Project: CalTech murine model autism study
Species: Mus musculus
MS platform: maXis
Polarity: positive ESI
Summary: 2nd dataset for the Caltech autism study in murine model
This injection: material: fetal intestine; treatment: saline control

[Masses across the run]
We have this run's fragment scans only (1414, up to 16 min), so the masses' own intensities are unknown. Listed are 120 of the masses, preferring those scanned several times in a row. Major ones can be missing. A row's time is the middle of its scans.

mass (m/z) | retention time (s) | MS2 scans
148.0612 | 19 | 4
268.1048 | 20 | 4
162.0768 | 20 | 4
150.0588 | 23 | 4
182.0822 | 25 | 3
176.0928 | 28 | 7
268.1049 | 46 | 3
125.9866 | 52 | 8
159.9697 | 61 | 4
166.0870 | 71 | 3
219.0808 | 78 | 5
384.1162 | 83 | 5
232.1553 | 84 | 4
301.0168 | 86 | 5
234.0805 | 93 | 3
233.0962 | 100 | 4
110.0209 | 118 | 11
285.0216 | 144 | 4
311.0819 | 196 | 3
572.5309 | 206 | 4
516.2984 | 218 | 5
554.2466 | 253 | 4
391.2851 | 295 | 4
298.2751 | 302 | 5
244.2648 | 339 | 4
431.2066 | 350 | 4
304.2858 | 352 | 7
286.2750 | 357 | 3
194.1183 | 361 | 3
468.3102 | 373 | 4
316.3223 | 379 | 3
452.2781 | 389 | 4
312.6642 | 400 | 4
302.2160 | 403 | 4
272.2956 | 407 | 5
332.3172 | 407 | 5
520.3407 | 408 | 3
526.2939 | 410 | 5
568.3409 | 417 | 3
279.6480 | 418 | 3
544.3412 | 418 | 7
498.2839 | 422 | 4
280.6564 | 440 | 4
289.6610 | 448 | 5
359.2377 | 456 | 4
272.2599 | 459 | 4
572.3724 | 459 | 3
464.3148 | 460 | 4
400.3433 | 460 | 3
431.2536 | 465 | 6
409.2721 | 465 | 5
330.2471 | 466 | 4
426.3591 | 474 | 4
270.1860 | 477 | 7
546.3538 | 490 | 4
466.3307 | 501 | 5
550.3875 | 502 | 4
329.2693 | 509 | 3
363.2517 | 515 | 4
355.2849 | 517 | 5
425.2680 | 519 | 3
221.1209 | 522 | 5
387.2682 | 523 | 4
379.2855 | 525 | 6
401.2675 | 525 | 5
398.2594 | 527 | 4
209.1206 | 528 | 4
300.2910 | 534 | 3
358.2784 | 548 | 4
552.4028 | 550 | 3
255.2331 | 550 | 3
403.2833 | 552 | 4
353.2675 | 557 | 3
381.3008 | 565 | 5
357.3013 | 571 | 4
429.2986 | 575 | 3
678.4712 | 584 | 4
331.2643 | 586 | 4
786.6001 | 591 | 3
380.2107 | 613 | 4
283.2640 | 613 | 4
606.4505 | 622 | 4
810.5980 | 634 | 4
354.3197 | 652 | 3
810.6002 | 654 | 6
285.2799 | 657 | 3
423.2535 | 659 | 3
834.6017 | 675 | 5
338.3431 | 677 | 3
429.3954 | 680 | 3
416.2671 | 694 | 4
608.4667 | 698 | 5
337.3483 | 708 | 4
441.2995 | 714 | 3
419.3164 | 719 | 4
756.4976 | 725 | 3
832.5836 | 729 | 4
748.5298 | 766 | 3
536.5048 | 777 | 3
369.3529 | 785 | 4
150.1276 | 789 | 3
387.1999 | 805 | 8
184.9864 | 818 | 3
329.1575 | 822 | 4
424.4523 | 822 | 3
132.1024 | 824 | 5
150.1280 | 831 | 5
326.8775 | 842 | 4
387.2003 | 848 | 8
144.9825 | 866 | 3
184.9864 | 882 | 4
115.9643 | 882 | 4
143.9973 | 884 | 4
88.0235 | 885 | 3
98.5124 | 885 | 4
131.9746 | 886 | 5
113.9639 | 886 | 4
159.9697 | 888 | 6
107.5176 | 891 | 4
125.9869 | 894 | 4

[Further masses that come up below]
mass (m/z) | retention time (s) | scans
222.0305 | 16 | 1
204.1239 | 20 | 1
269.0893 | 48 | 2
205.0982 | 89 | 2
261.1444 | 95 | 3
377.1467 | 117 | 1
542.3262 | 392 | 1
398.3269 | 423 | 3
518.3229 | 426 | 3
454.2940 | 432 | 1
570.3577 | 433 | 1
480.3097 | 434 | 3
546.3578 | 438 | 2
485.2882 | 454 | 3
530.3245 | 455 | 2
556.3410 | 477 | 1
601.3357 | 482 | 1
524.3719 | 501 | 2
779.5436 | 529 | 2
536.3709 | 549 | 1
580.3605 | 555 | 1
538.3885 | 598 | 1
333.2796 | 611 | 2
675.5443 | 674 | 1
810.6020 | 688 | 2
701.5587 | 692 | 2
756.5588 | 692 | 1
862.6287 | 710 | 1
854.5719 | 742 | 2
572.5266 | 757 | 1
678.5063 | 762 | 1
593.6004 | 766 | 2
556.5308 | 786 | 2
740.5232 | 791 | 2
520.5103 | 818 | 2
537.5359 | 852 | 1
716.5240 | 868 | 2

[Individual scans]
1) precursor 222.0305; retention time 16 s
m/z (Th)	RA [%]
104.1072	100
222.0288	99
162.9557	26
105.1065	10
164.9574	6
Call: [M+K]+ of C5H14NO4P, probably Phosphocholine, C[N+](C)(C)CCOP(=O)([O-])O.
Candidates for C5H14NO4P [M+K]+, with the chance of each: Phosphocholine, C[N+](C)(C)CCOP(=O)([O-])O 79%; none of these 21%
Peaks: 104.1072: C5H14NO+ choline; 162.9557: C2H5KO4P+; 222.0288: precursor

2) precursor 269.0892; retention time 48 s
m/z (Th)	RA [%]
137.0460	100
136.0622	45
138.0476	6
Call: C10H12N4O5, seen as [M+H]+; assigned to Inosine, O=c1nc[nH]c2c1ncn2C1OC(CO)C(O)C1O.
Candidates for C10H12N4O5 [M+H]+, with the chance of each: Inosine, O=c1nc[nH]c2c1ncn2C1OC(CO)C(O)C1O 91%; none of these 9%
Peaks: 137.0460: C5H5N4O+

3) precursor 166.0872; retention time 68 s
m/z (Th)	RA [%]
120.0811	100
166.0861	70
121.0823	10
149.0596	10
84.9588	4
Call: [M+H]+ of C9H11NO2, probably Phenylalanine, NC(Cc1ccccc1)C(=O)O. This scan alone may not settle the call.
Candidates for C9H11NO2 [M+H]+, with the chance of each: Phenylalanine, NC(Cc1ccccc1)C(=O)O 89%; none of these 11%
Peaks: 120.0811: C8H10N+ phenylalanine immonium; 149.0596: C9H9O2+; 166.0861: precursor

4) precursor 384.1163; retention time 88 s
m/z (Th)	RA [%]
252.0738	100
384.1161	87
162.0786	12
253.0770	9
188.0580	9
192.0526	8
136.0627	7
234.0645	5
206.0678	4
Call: Putatively S-N6-succinyladenosine (C14H17N5O8, [M+H]+): O=C(O)CC(Nc1ncnc2c1ncn2C1OC(CO)C(O)C1O)C(=O)O.
Peaks: 136.0627: C5H6N5+ protonated adenine; 162.0786: C7H8N5+; 188.0580: C8H6N5O+; 192.0526: C7H6N5O2+; 206.0678: C8H8N5O2+; 252.0738: C9H10N5O4+; 384.1161: precursor

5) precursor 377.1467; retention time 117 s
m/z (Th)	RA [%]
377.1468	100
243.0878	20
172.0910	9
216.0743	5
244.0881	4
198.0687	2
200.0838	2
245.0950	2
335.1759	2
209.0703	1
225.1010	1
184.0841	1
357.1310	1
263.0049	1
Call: Riboflavin, Cc1cc2nc3c(=O)[nH]c(=O)nc-3n(CC(O)C(O)C(O)CO)c2cc1C or a close isomer (C17H20N4O6, [M+H]+).
Candidates for C17H20N4O6 [M+H]+, with the chance of each: Riboflavin, Cc1cc2nc3c(=O)[nH]c(=O)nc-3n(CC(O)C(O)C(O)CO)c2cc1C 44%; none of these 56%
Peaks: 198.0687: C13H10O2+•; 200.0838: C13H12O2+•; 216.0743: C8H12N2O5+•; 377.1468: precursor

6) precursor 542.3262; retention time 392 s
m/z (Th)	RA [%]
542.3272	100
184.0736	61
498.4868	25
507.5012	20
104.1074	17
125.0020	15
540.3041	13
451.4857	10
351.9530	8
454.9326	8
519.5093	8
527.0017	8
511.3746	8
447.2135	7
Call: LPC 20:5, C28H48NO7P, [M+H]+; lysophosphatidylcholine by its class-specific fragments. Double-bond position and branching are not determined.
Peaks: 104.1074: C5H14NO+; 184.0736: C5H15NO4P+; 542.3272: precursor

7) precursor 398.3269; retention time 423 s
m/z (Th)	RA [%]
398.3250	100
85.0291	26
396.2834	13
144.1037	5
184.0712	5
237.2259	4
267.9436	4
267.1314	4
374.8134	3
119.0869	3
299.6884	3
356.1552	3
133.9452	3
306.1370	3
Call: Level 3: CAR 16:1 | C23H43NO4 | [M+H]+.
Peaks: 85.0291: C4H5O2+; 398.3250: precursor

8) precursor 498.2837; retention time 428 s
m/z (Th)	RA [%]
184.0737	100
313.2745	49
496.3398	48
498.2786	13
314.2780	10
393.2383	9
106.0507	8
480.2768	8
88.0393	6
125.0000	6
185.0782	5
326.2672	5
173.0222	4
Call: Tentatively the lipid LPS 16:0 (C22H44NO9P, [M+H]+).
Peaks: 88.0393: C3H6NO2+; 106.0507: C3H8NO3+; 125.0000: C2H6O4P+; 173.0222: C3H10O6P+; 184.0737: C5H15NO4P+; 313.2745: C19H37O3+; 498.2786: precursor

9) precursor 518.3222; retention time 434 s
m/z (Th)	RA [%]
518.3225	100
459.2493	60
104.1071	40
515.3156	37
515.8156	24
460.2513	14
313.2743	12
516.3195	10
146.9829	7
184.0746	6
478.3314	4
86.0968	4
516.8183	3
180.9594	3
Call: Likely the lipid LPC 16:0 (C24H50NO7P, [M+Na]+).
Peaks: 86.0968: C5H12N+; 104.1071: C5H14NO+; 146.9829: C2H5NaO4P+; 313.2743: C19H37O3+; 459.2493: C21H41NaO7P+; 478.3314: C24H49NO6P+; 518.3225: precursor

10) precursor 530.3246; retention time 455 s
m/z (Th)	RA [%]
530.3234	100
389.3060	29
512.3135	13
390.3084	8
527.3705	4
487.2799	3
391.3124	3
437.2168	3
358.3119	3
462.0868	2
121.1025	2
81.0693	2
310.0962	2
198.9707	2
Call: Tentatively the lipid LPE 22:4 (C27H48NO7P, [M+H]+). This scan alone may not settle the call.
Peaks: 81.0693: C6H9+; 358.3119: C24H40NO+; 389.3060: C25H41O3+; 512.3135: C27H47NO6P+; 530.3234: precursor

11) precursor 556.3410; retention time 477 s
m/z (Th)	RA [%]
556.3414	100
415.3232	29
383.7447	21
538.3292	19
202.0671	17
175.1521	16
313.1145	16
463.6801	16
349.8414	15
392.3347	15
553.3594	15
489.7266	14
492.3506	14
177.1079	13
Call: [M+H]+ of LPE 24:5, C29H50NO7P (rule-based lipid annotation).
Peaks: 415.3232: C27H43O3+; 538.3292: C29H49NO6P+; 556.3414: precursor

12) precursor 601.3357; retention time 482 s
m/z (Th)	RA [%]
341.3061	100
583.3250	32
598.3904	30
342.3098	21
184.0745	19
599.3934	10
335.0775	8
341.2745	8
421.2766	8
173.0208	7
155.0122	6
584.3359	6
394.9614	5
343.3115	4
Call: Likely the lipid LPI 18:0 (C27H53O12P, [M+H]+). This scan alone may not settle the call.
Peaks: 173.0208: C3H10O6P+; 341.3061: C21H41O3+; 583.3250: C27H52O11P+

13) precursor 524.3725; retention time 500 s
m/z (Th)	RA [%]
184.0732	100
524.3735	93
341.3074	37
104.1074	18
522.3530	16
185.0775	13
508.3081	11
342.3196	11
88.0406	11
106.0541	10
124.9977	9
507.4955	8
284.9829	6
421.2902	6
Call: Lipid: LPC 18:0 (C26H54NO7P, [M+H]+). Branching and the place of the chain on the backbone are not determined.
Peaks: 104.1074: C5H14NO+; 184.0732: C5H15NO4P+; 341.3074: C21H41O3+; 524.3735: precursor

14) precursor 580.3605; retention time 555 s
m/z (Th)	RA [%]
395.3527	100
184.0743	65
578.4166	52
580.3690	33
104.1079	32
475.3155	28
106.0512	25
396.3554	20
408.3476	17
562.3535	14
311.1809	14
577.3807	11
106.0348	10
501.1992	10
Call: Likely the lipid LPS 22:1 (C28H54NO9P, [M+H]+).
Peaks: 104.1079: C5H14NO+; 184.0743: C5H15NO4P+; 311.1809: C24H23+; 395.3527: C25H47O3+; 408.3476: C25H46NO3+; 562.3535: C28H53NO8P+; 580.3690: precursor

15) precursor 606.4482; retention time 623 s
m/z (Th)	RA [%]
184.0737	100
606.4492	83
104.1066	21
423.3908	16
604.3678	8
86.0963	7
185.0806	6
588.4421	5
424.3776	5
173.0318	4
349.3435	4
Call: lysophosphatidylcholine; LPC 24:1; C32H64NO7P; [M+H]+.
Peaks: 86.0963: C5H12N+; 104.1066: C5H14NO+; 184.0737: C5H15NO4P+; 185.0806: C9H13O4+; 424.3776: C26H50NO3+; 588.4421: C32H63NO6P+; 606.4492: precursor

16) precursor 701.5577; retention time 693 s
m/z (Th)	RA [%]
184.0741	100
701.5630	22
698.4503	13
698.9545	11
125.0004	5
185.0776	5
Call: SM 34:2;O2, C39H77N2O6P, [M+H]+; sphingomyelin by its class-specific fragments. Sum composition; the individual chains are not resolved.
Peaks: 125.0004: C2H6O4P+; 184.0741: C5H15NO4P+; 701.5630: precursor

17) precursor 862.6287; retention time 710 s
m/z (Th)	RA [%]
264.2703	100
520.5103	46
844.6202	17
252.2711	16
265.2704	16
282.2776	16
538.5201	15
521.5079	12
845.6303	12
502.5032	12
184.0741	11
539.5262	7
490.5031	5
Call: Tentatively the lipid Hex2Cer 34:1;O2 (C46H87NO13, [M+H]+).
Peaks: 264.2703: C18H34N+; 520.5103: C34H66NO2+; 538.5201: C34H68NO3+; 844.6202: C46H86NO12+

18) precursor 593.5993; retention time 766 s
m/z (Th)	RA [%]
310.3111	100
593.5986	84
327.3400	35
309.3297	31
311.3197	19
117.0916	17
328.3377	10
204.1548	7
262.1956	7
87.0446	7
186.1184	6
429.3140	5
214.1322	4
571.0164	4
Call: Tentatively CCCCCCCCCCCCCCCCCC(=O)NCCNC(=O)CCCCCCCCCCCCCCCCC or a related isomer (C38H76N2O2, [M+H]+). This scan alone may not settle the call.
Peaks: 87.0446: C4H7O2+; 117.0916: C6H13O2+; 310.3111: C20H40NO+; 593.5986: precursor

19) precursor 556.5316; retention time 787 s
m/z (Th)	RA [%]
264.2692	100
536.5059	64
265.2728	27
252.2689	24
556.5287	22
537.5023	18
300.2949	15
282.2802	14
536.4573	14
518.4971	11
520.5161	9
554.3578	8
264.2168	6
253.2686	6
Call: Likely the lipid Cer 34:0;O3 (C34H69NO4, [M+H]+).

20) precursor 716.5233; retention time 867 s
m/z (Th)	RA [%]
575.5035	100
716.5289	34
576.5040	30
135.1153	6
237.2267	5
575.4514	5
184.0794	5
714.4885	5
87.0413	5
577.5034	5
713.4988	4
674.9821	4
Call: Level 3: PE 34:2 | C39H74NO8P | [M+H]+. Sum composition; the individual chains are not resolved.
Peaks: 575.5035: C37H67O4+; 716.5289: precursor

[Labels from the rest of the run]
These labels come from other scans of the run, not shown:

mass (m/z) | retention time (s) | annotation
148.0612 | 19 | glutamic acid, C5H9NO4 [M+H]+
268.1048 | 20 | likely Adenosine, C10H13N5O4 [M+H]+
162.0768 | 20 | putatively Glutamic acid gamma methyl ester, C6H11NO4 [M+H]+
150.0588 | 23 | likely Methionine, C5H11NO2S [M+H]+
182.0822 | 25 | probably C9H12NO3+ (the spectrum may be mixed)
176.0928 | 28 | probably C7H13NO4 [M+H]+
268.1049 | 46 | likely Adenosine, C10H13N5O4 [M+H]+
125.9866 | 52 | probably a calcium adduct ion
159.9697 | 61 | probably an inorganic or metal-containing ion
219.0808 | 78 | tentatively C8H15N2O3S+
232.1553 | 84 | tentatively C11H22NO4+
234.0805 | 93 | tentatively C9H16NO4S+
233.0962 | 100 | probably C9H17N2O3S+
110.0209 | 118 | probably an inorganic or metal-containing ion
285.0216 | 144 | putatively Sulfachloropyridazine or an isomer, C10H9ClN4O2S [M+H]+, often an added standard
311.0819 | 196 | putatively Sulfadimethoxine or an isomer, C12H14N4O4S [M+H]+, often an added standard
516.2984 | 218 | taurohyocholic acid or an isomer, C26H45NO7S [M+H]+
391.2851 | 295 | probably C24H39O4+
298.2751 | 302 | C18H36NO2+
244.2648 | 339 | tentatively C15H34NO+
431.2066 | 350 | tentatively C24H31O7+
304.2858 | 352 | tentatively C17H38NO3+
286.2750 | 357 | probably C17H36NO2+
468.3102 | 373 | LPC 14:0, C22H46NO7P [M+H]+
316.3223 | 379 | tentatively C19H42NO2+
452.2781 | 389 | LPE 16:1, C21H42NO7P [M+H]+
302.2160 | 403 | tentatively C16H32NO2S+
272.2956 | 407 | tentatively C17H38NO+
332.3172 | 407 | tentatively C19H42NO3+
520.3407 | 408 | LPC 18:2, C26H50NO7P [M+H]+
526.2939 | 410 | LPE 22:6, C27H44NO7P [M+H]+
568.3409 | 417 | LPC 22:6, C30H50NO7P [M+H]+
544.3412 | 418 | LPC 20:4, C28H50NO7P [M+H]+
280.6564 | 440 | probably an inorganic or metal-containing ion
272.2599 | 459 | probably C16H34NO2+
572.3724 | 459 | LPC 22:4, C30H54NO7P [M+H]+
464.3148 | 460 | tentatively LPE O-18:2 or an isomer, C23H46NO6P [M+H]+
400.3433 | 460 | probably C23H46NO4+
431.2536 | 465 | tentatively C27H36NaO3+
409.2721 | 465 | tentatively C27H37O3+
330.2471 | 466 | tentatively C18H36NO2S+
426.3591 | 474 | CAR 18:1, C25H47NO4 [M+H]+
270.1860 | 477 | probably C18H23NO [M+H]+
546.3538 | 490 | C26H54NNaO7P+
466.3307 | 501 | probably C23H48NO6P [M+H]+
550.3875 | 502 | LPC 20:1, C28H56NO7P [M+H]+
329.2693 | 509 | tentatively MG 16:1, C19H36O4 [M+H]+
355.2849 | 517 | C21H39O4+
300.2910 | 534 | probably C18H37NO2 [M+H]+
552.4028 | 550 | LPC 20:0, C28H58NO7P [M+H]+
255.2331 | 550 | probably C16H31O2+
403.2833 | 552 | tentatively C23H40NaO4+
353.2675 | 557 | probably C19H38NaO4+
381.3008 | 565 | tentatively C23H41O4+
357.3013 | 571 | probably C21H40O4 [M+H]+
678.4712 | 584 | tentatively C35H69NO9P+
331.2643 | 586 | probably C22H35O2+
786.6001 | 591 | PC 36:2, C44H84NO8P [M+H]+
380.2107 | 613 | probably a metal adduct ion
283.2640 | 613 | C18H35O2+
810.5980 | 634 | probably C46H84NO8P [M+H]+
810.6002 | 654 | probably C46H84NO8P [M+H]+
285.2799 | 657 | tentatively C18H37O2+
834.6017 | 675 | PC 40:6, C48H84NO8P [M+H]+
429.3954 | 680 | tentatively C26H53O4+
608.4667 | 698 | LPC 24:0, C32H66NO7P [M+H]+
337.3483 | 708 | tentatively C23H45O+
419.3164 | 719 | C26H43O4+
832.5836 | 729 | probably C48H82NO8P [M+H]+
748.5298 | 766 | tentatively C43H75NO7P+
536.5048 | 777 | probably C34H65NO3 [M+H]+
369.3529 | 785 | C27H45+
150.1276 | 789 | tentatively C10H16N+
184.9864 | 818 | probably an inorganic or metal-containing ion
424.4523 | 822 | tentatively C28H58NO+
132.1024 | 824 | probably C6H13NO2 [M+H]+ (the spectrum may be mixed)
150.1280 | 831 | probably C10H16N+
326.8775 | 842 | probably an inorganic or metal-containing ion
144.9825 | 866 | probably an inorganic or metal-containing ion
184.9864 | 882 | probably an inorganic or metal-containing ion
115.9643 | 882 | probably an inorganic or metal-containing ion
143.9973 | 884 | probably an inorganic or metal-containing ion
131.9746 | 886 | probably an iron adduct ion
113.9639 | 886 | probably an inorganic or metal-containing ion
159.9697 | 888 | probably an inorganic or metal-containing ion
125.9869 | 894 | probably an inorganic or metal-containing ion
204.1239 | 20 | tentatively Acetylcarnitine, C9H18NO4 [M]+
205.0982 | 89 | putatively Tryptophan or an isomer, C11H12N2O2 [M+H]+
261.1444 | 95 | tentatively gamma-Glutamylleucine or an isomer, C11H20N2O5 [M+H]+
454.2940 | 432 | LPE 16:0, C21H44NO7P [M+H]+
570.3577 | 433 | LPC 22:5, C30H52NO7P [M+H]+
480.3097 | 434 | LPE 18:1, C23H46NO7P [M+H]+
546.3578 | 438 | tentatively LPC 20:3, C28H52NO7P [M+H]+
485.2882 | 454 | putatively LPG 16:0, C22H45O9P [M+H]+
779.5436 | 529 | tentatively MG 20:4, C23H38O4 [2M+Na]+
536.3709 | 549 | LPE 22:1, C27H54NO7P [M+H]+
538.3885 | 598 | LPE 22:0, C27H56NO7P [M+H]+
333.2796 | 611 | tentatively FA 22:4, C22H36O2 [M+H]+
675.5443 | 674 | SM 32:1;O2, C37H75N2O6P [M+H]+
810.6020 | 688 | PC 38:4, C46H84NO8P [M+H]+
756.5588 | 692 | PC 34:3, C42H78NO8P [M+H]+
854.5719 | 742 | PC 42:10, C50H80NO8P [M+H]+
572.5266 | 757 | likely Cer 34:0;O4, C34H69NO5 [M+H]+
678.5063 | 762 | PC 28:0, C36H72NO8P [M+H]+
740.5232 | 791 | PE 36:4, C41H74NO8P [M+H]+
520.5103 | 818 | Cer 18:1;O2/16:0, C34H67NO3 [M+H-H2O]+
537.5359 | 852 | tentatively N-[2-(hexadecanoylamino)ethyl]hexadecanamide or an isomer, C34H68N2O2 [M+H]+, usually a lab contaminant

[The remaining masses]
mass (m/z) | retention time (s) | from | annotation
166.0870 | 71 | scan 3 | likely Phenylalanine, C9H11NO2 [M+H]+
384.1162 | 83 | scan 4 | putatively S-N6-succinyladenosine, C14H17N5O8 [M+H]+
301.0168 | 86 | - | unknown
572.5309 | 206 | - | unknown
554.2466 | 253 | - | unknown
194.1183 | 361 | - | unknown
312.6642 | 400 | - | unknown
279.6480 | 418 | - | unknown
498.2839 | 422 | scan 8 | tentatively LPS 16:0, C22H44NO9P [M+H]+
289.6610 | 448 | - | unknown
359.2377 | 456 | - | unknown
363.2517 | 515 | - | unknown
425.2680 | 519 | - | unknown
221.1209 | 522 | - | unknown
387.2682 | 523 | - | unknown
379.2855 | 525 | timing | probably [M+H]+ of the molecule that gives 779.5436 (tentatively MG 20:4)
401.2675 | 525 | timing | probably [M+Na]+ of the molecule that gives 779.5436 (tentatively MG 20:4)
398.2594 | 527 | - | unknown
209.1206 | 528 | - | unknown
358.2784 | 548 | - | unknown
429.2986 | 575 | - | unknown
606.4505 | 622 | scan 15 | LPC 24:1, C32H64NO7P [M+H]+
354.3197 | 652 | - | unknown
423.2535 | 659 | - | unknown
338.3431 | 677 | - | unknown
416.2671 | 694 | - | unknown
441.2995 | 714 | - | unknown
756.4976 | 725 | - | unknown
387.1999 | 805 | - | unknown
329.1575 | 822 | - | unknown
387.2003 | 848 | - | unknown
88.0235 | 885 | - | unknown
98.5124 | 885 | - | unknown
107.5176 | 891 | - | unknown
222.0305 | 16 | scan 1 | likely Phosphocholine, C5H14NO4P [M+K]+
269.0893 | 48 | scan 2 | Inosine, C10H12N4O5 [M+H]+
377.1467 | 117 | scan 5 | Riboflavin or an isomer, C17H20N4O6 [M+H]+
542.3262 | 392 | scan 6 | LPC 20:5, C28H48NO7P [M+H]+
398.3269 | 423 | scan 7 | CAR 16:1, C23H43NO4 [M+H]+
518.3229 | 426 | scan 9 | likely LPC 16:0, C24H50NO7P [M+Na]+
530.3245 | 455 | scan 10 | tentatively LPE 22:4, C27H48NO7P [M+H]+
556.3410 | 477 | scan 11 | LPE 24:5, C29H50NO7P [M+H]+
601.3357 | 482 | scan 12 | likely LPI 18:0, C27H53O12P [M+H]+
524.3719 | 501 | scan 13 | LPC 18:0, C26H54NO7P [M+H]+
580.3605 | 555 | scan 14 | likely LPS 22:1, C28H54NO9P [M+H]+
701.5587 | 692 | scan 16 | SM 34:2;O2, C39H77N2O6P [M+H]+
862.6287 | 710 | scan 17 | tentatively Hex2Cer 34:1;O2, C46H87NO13 [M+H]+
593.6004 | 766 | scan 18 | tentatively CCCCCCCCCCCCCCCCCC(=O)NCCNC(=O)CCCCCCCCCCCCCCCCC or an isomer, C38H76N2O2 [M+H]+, usually a lab contaminant
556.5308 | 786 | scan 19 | likely Cer 34:0;O3, C34H69NO4 [M+H]+
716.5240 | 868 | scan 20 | PE 34:2, C39H74NO8P [M+H]+

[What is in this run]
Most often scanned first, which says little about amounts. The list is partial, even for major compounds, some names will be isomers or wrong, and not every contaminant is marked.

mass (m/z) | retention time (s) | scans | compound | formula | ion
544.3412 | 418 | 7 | LPC 20:4 | C28H50NO7P | [M+H]+
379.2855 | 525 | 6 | tentatively MG 20:4 | C23H38O4 | probably [M+H]+
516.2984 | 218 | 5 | taurohyocholic acid or an isomer | C26H45NO7S | [M+H]+
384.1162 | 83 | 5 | putatively S-N6-succinyladenosine | C14H17N5O8 | [M+H]+
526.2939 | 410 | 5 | LPE 22:6 | C27H44NO7P | [M+H]+
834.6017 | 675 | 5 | PC 40:6 | C48H84NO8P | [M+H]+
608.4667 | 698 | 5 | LPC 24:0 | C32H66NO7P | [M+H]+
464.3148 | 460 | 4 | tentatively LPE O-18:2 or an isomer | C23H46NO6P | [M+H]+
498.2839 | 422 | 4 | tentatively LPS 16:0 | C22H44NO9P | [M+H]+
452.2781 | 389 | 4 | LPE 16:1 | C21H42NO7P | [M+H]+
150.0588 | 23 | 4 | likely Methionine | C5H11NO2S | [M+H]+
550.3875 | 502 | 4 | LPC 20:1 | C28H56NO7P | [M+H]+
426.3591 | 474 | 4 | CAR 18:1 | C25H47NO4 | [M+H]+
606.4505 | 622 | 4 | LPC 24:1 | C32H64NO7P | [M+H]+
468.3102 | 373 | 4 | LPC 14:0 | C22H46NO7P | [M+H]+
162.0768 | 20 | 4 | putatively Glutamic acid gamma methyl ester | C6H11NO4 | [M+H]+
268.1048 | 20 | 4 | likely Adenosine | C10H13N5O4 | [M+H]+
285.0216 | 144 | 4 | putatively Sulfachloropyridazine or an isomer, often an added standard | C10H9ClN4O2S | [M+H]+
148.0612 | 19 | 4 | glutamic acid | C5H9NO4 | [M+H]+
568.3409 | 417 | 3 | LPC 22:6 | C30H50NO7P | [M+H]+
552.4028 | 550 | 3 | LPC 20:0 | C28H58NO7P | [M+H]+
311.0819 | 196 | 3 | putatively Sulfadimethoxine or an isomer, often an added standard | C12H14N4O4S | [M+H]+
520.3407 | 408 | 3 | LPC 18:2 | C26H50NO7P | [M+H]+
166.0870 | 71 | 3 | likely Phenylalanine | C9H11NO2 | [M+H]+
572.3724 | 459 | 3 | LPC 22:4 | C30H54NO7P | [M+H]+
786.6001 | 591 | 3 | PC 36:2 | C44H84NO8P | [M+H]+
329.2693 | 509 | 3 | tentatively MG 16:1 | C19H36O4 | [M+H]+
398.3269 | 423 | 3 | CAR 16:1 | C23H43NO4 | [M+H]+
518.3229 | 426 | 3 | likely LPC 16:0 | C24H50NO7P | [M+Na]+
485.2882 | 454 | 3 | putatively LPG 16:0 | C22H45O9P | [M+H]+
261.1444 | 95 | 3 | tentatively gamma-Glutamylleucine or an isomer | C11H20N2O5 | [M+H]+
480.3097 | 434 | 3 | LPE 18:1 | C23H46NO7P | [M+H]+
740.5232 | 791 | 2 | PE 36:4 | C41H74NO8P | [M+H]+
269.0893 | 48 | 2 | Inosine | C10H12N4O5 | [M+H]+
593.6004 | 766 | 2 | tentatively CCCCCCCCCCCCCCCCCC(=O)NCCNC(=O)CCCCCCCCCCCCCCCCC or an isomer, usually a lab contaminant | C38H76N2O2 | [M+H]+
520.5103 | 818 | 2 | Cer 18:1;O2/16:0 | C34H67NO3 | [M+H-H2O]+
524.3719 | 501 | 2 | LPC 18:0 | C26H54NO7P | [M+H]+
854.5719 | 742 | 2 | PC 42:10 | C50H80NO8P | [M+H]+
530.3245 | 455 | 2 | tentatively LPE 22:4 | C27H48NO7P | [M+H]+
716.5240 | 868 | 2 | PE 34:2 | C39H74NO8P | [M+H]+
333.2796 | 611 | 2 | tentatively FA 22:4 | C22H36O2 | [M+H]+
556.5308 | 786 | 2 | likely Cer 34:0;O3 | C34H69NO4 | [M+H]+
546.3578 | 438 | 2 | tentatively LPC 20:3 | C28H52NO7P | [M+H]+
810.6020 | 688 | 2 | PC 38:4 | C46H84NO8P | [M+H]+
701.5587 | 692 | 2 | SM 34:2;O2 | C39H77N2O6P | [M+H]+
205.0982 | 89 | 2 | putatively Tryptophan or an isomer | C11H12N2O2 | [M+H]+
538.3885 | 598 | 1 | LPE 22:0 | C27H56NO7P | [M+H]+
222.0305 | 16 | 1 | likely Phosphocholine | C5H14NO4P | [M+K]+
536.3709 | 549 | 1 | LPE 22:1 | C27H54NO7P | [M+H]+
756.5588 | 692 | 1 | PC 34:3 | C42H78NO8P | [M+H]+
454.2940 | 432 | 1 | LPE 16:0 | C21H44NO7P | [M+H]+
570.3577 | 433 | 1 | LPC 22:5 | C30H52NO7P | [M+H]+
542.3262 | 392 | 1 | LPC 20:5 | C28H48NO7P | [M+H]+
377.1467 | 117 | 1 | Riboflavin or an isomer | C17H20N4O6 | [M+H]+
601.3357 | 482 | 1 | likely LPI 18:0 | C27H53O12P | [M+H]+
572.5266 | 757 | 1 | likely Cer 34:0;O4 | C34H69NO5 | [M+H]+
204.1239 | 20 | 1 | tentatively Acetylcarnitine | C9H18NO4 | [M]+
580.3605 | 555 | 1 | likely LPS 22:1 | C28H54NO9P | [M+H]+
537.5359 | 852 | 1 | tentatively N-[2-(hexadecanoylamino)ethyl]hexadecanamide or an isomer, usually a lab contaminant | C34H68N2O2 | [M+H]+
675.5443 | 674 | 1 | SM 32:1;O2 | C37H75N2O6P | [M+H]+
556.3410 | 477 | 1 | LPE 24:5 | C29H50NO7P | [M+H]+
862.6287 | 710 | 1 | tentatively Hex2Cer 34:1;O2 | C46H87NO13 | [M+H]+
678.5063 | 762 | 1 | PC 28:0 | C36H72NO8P | [M+H]+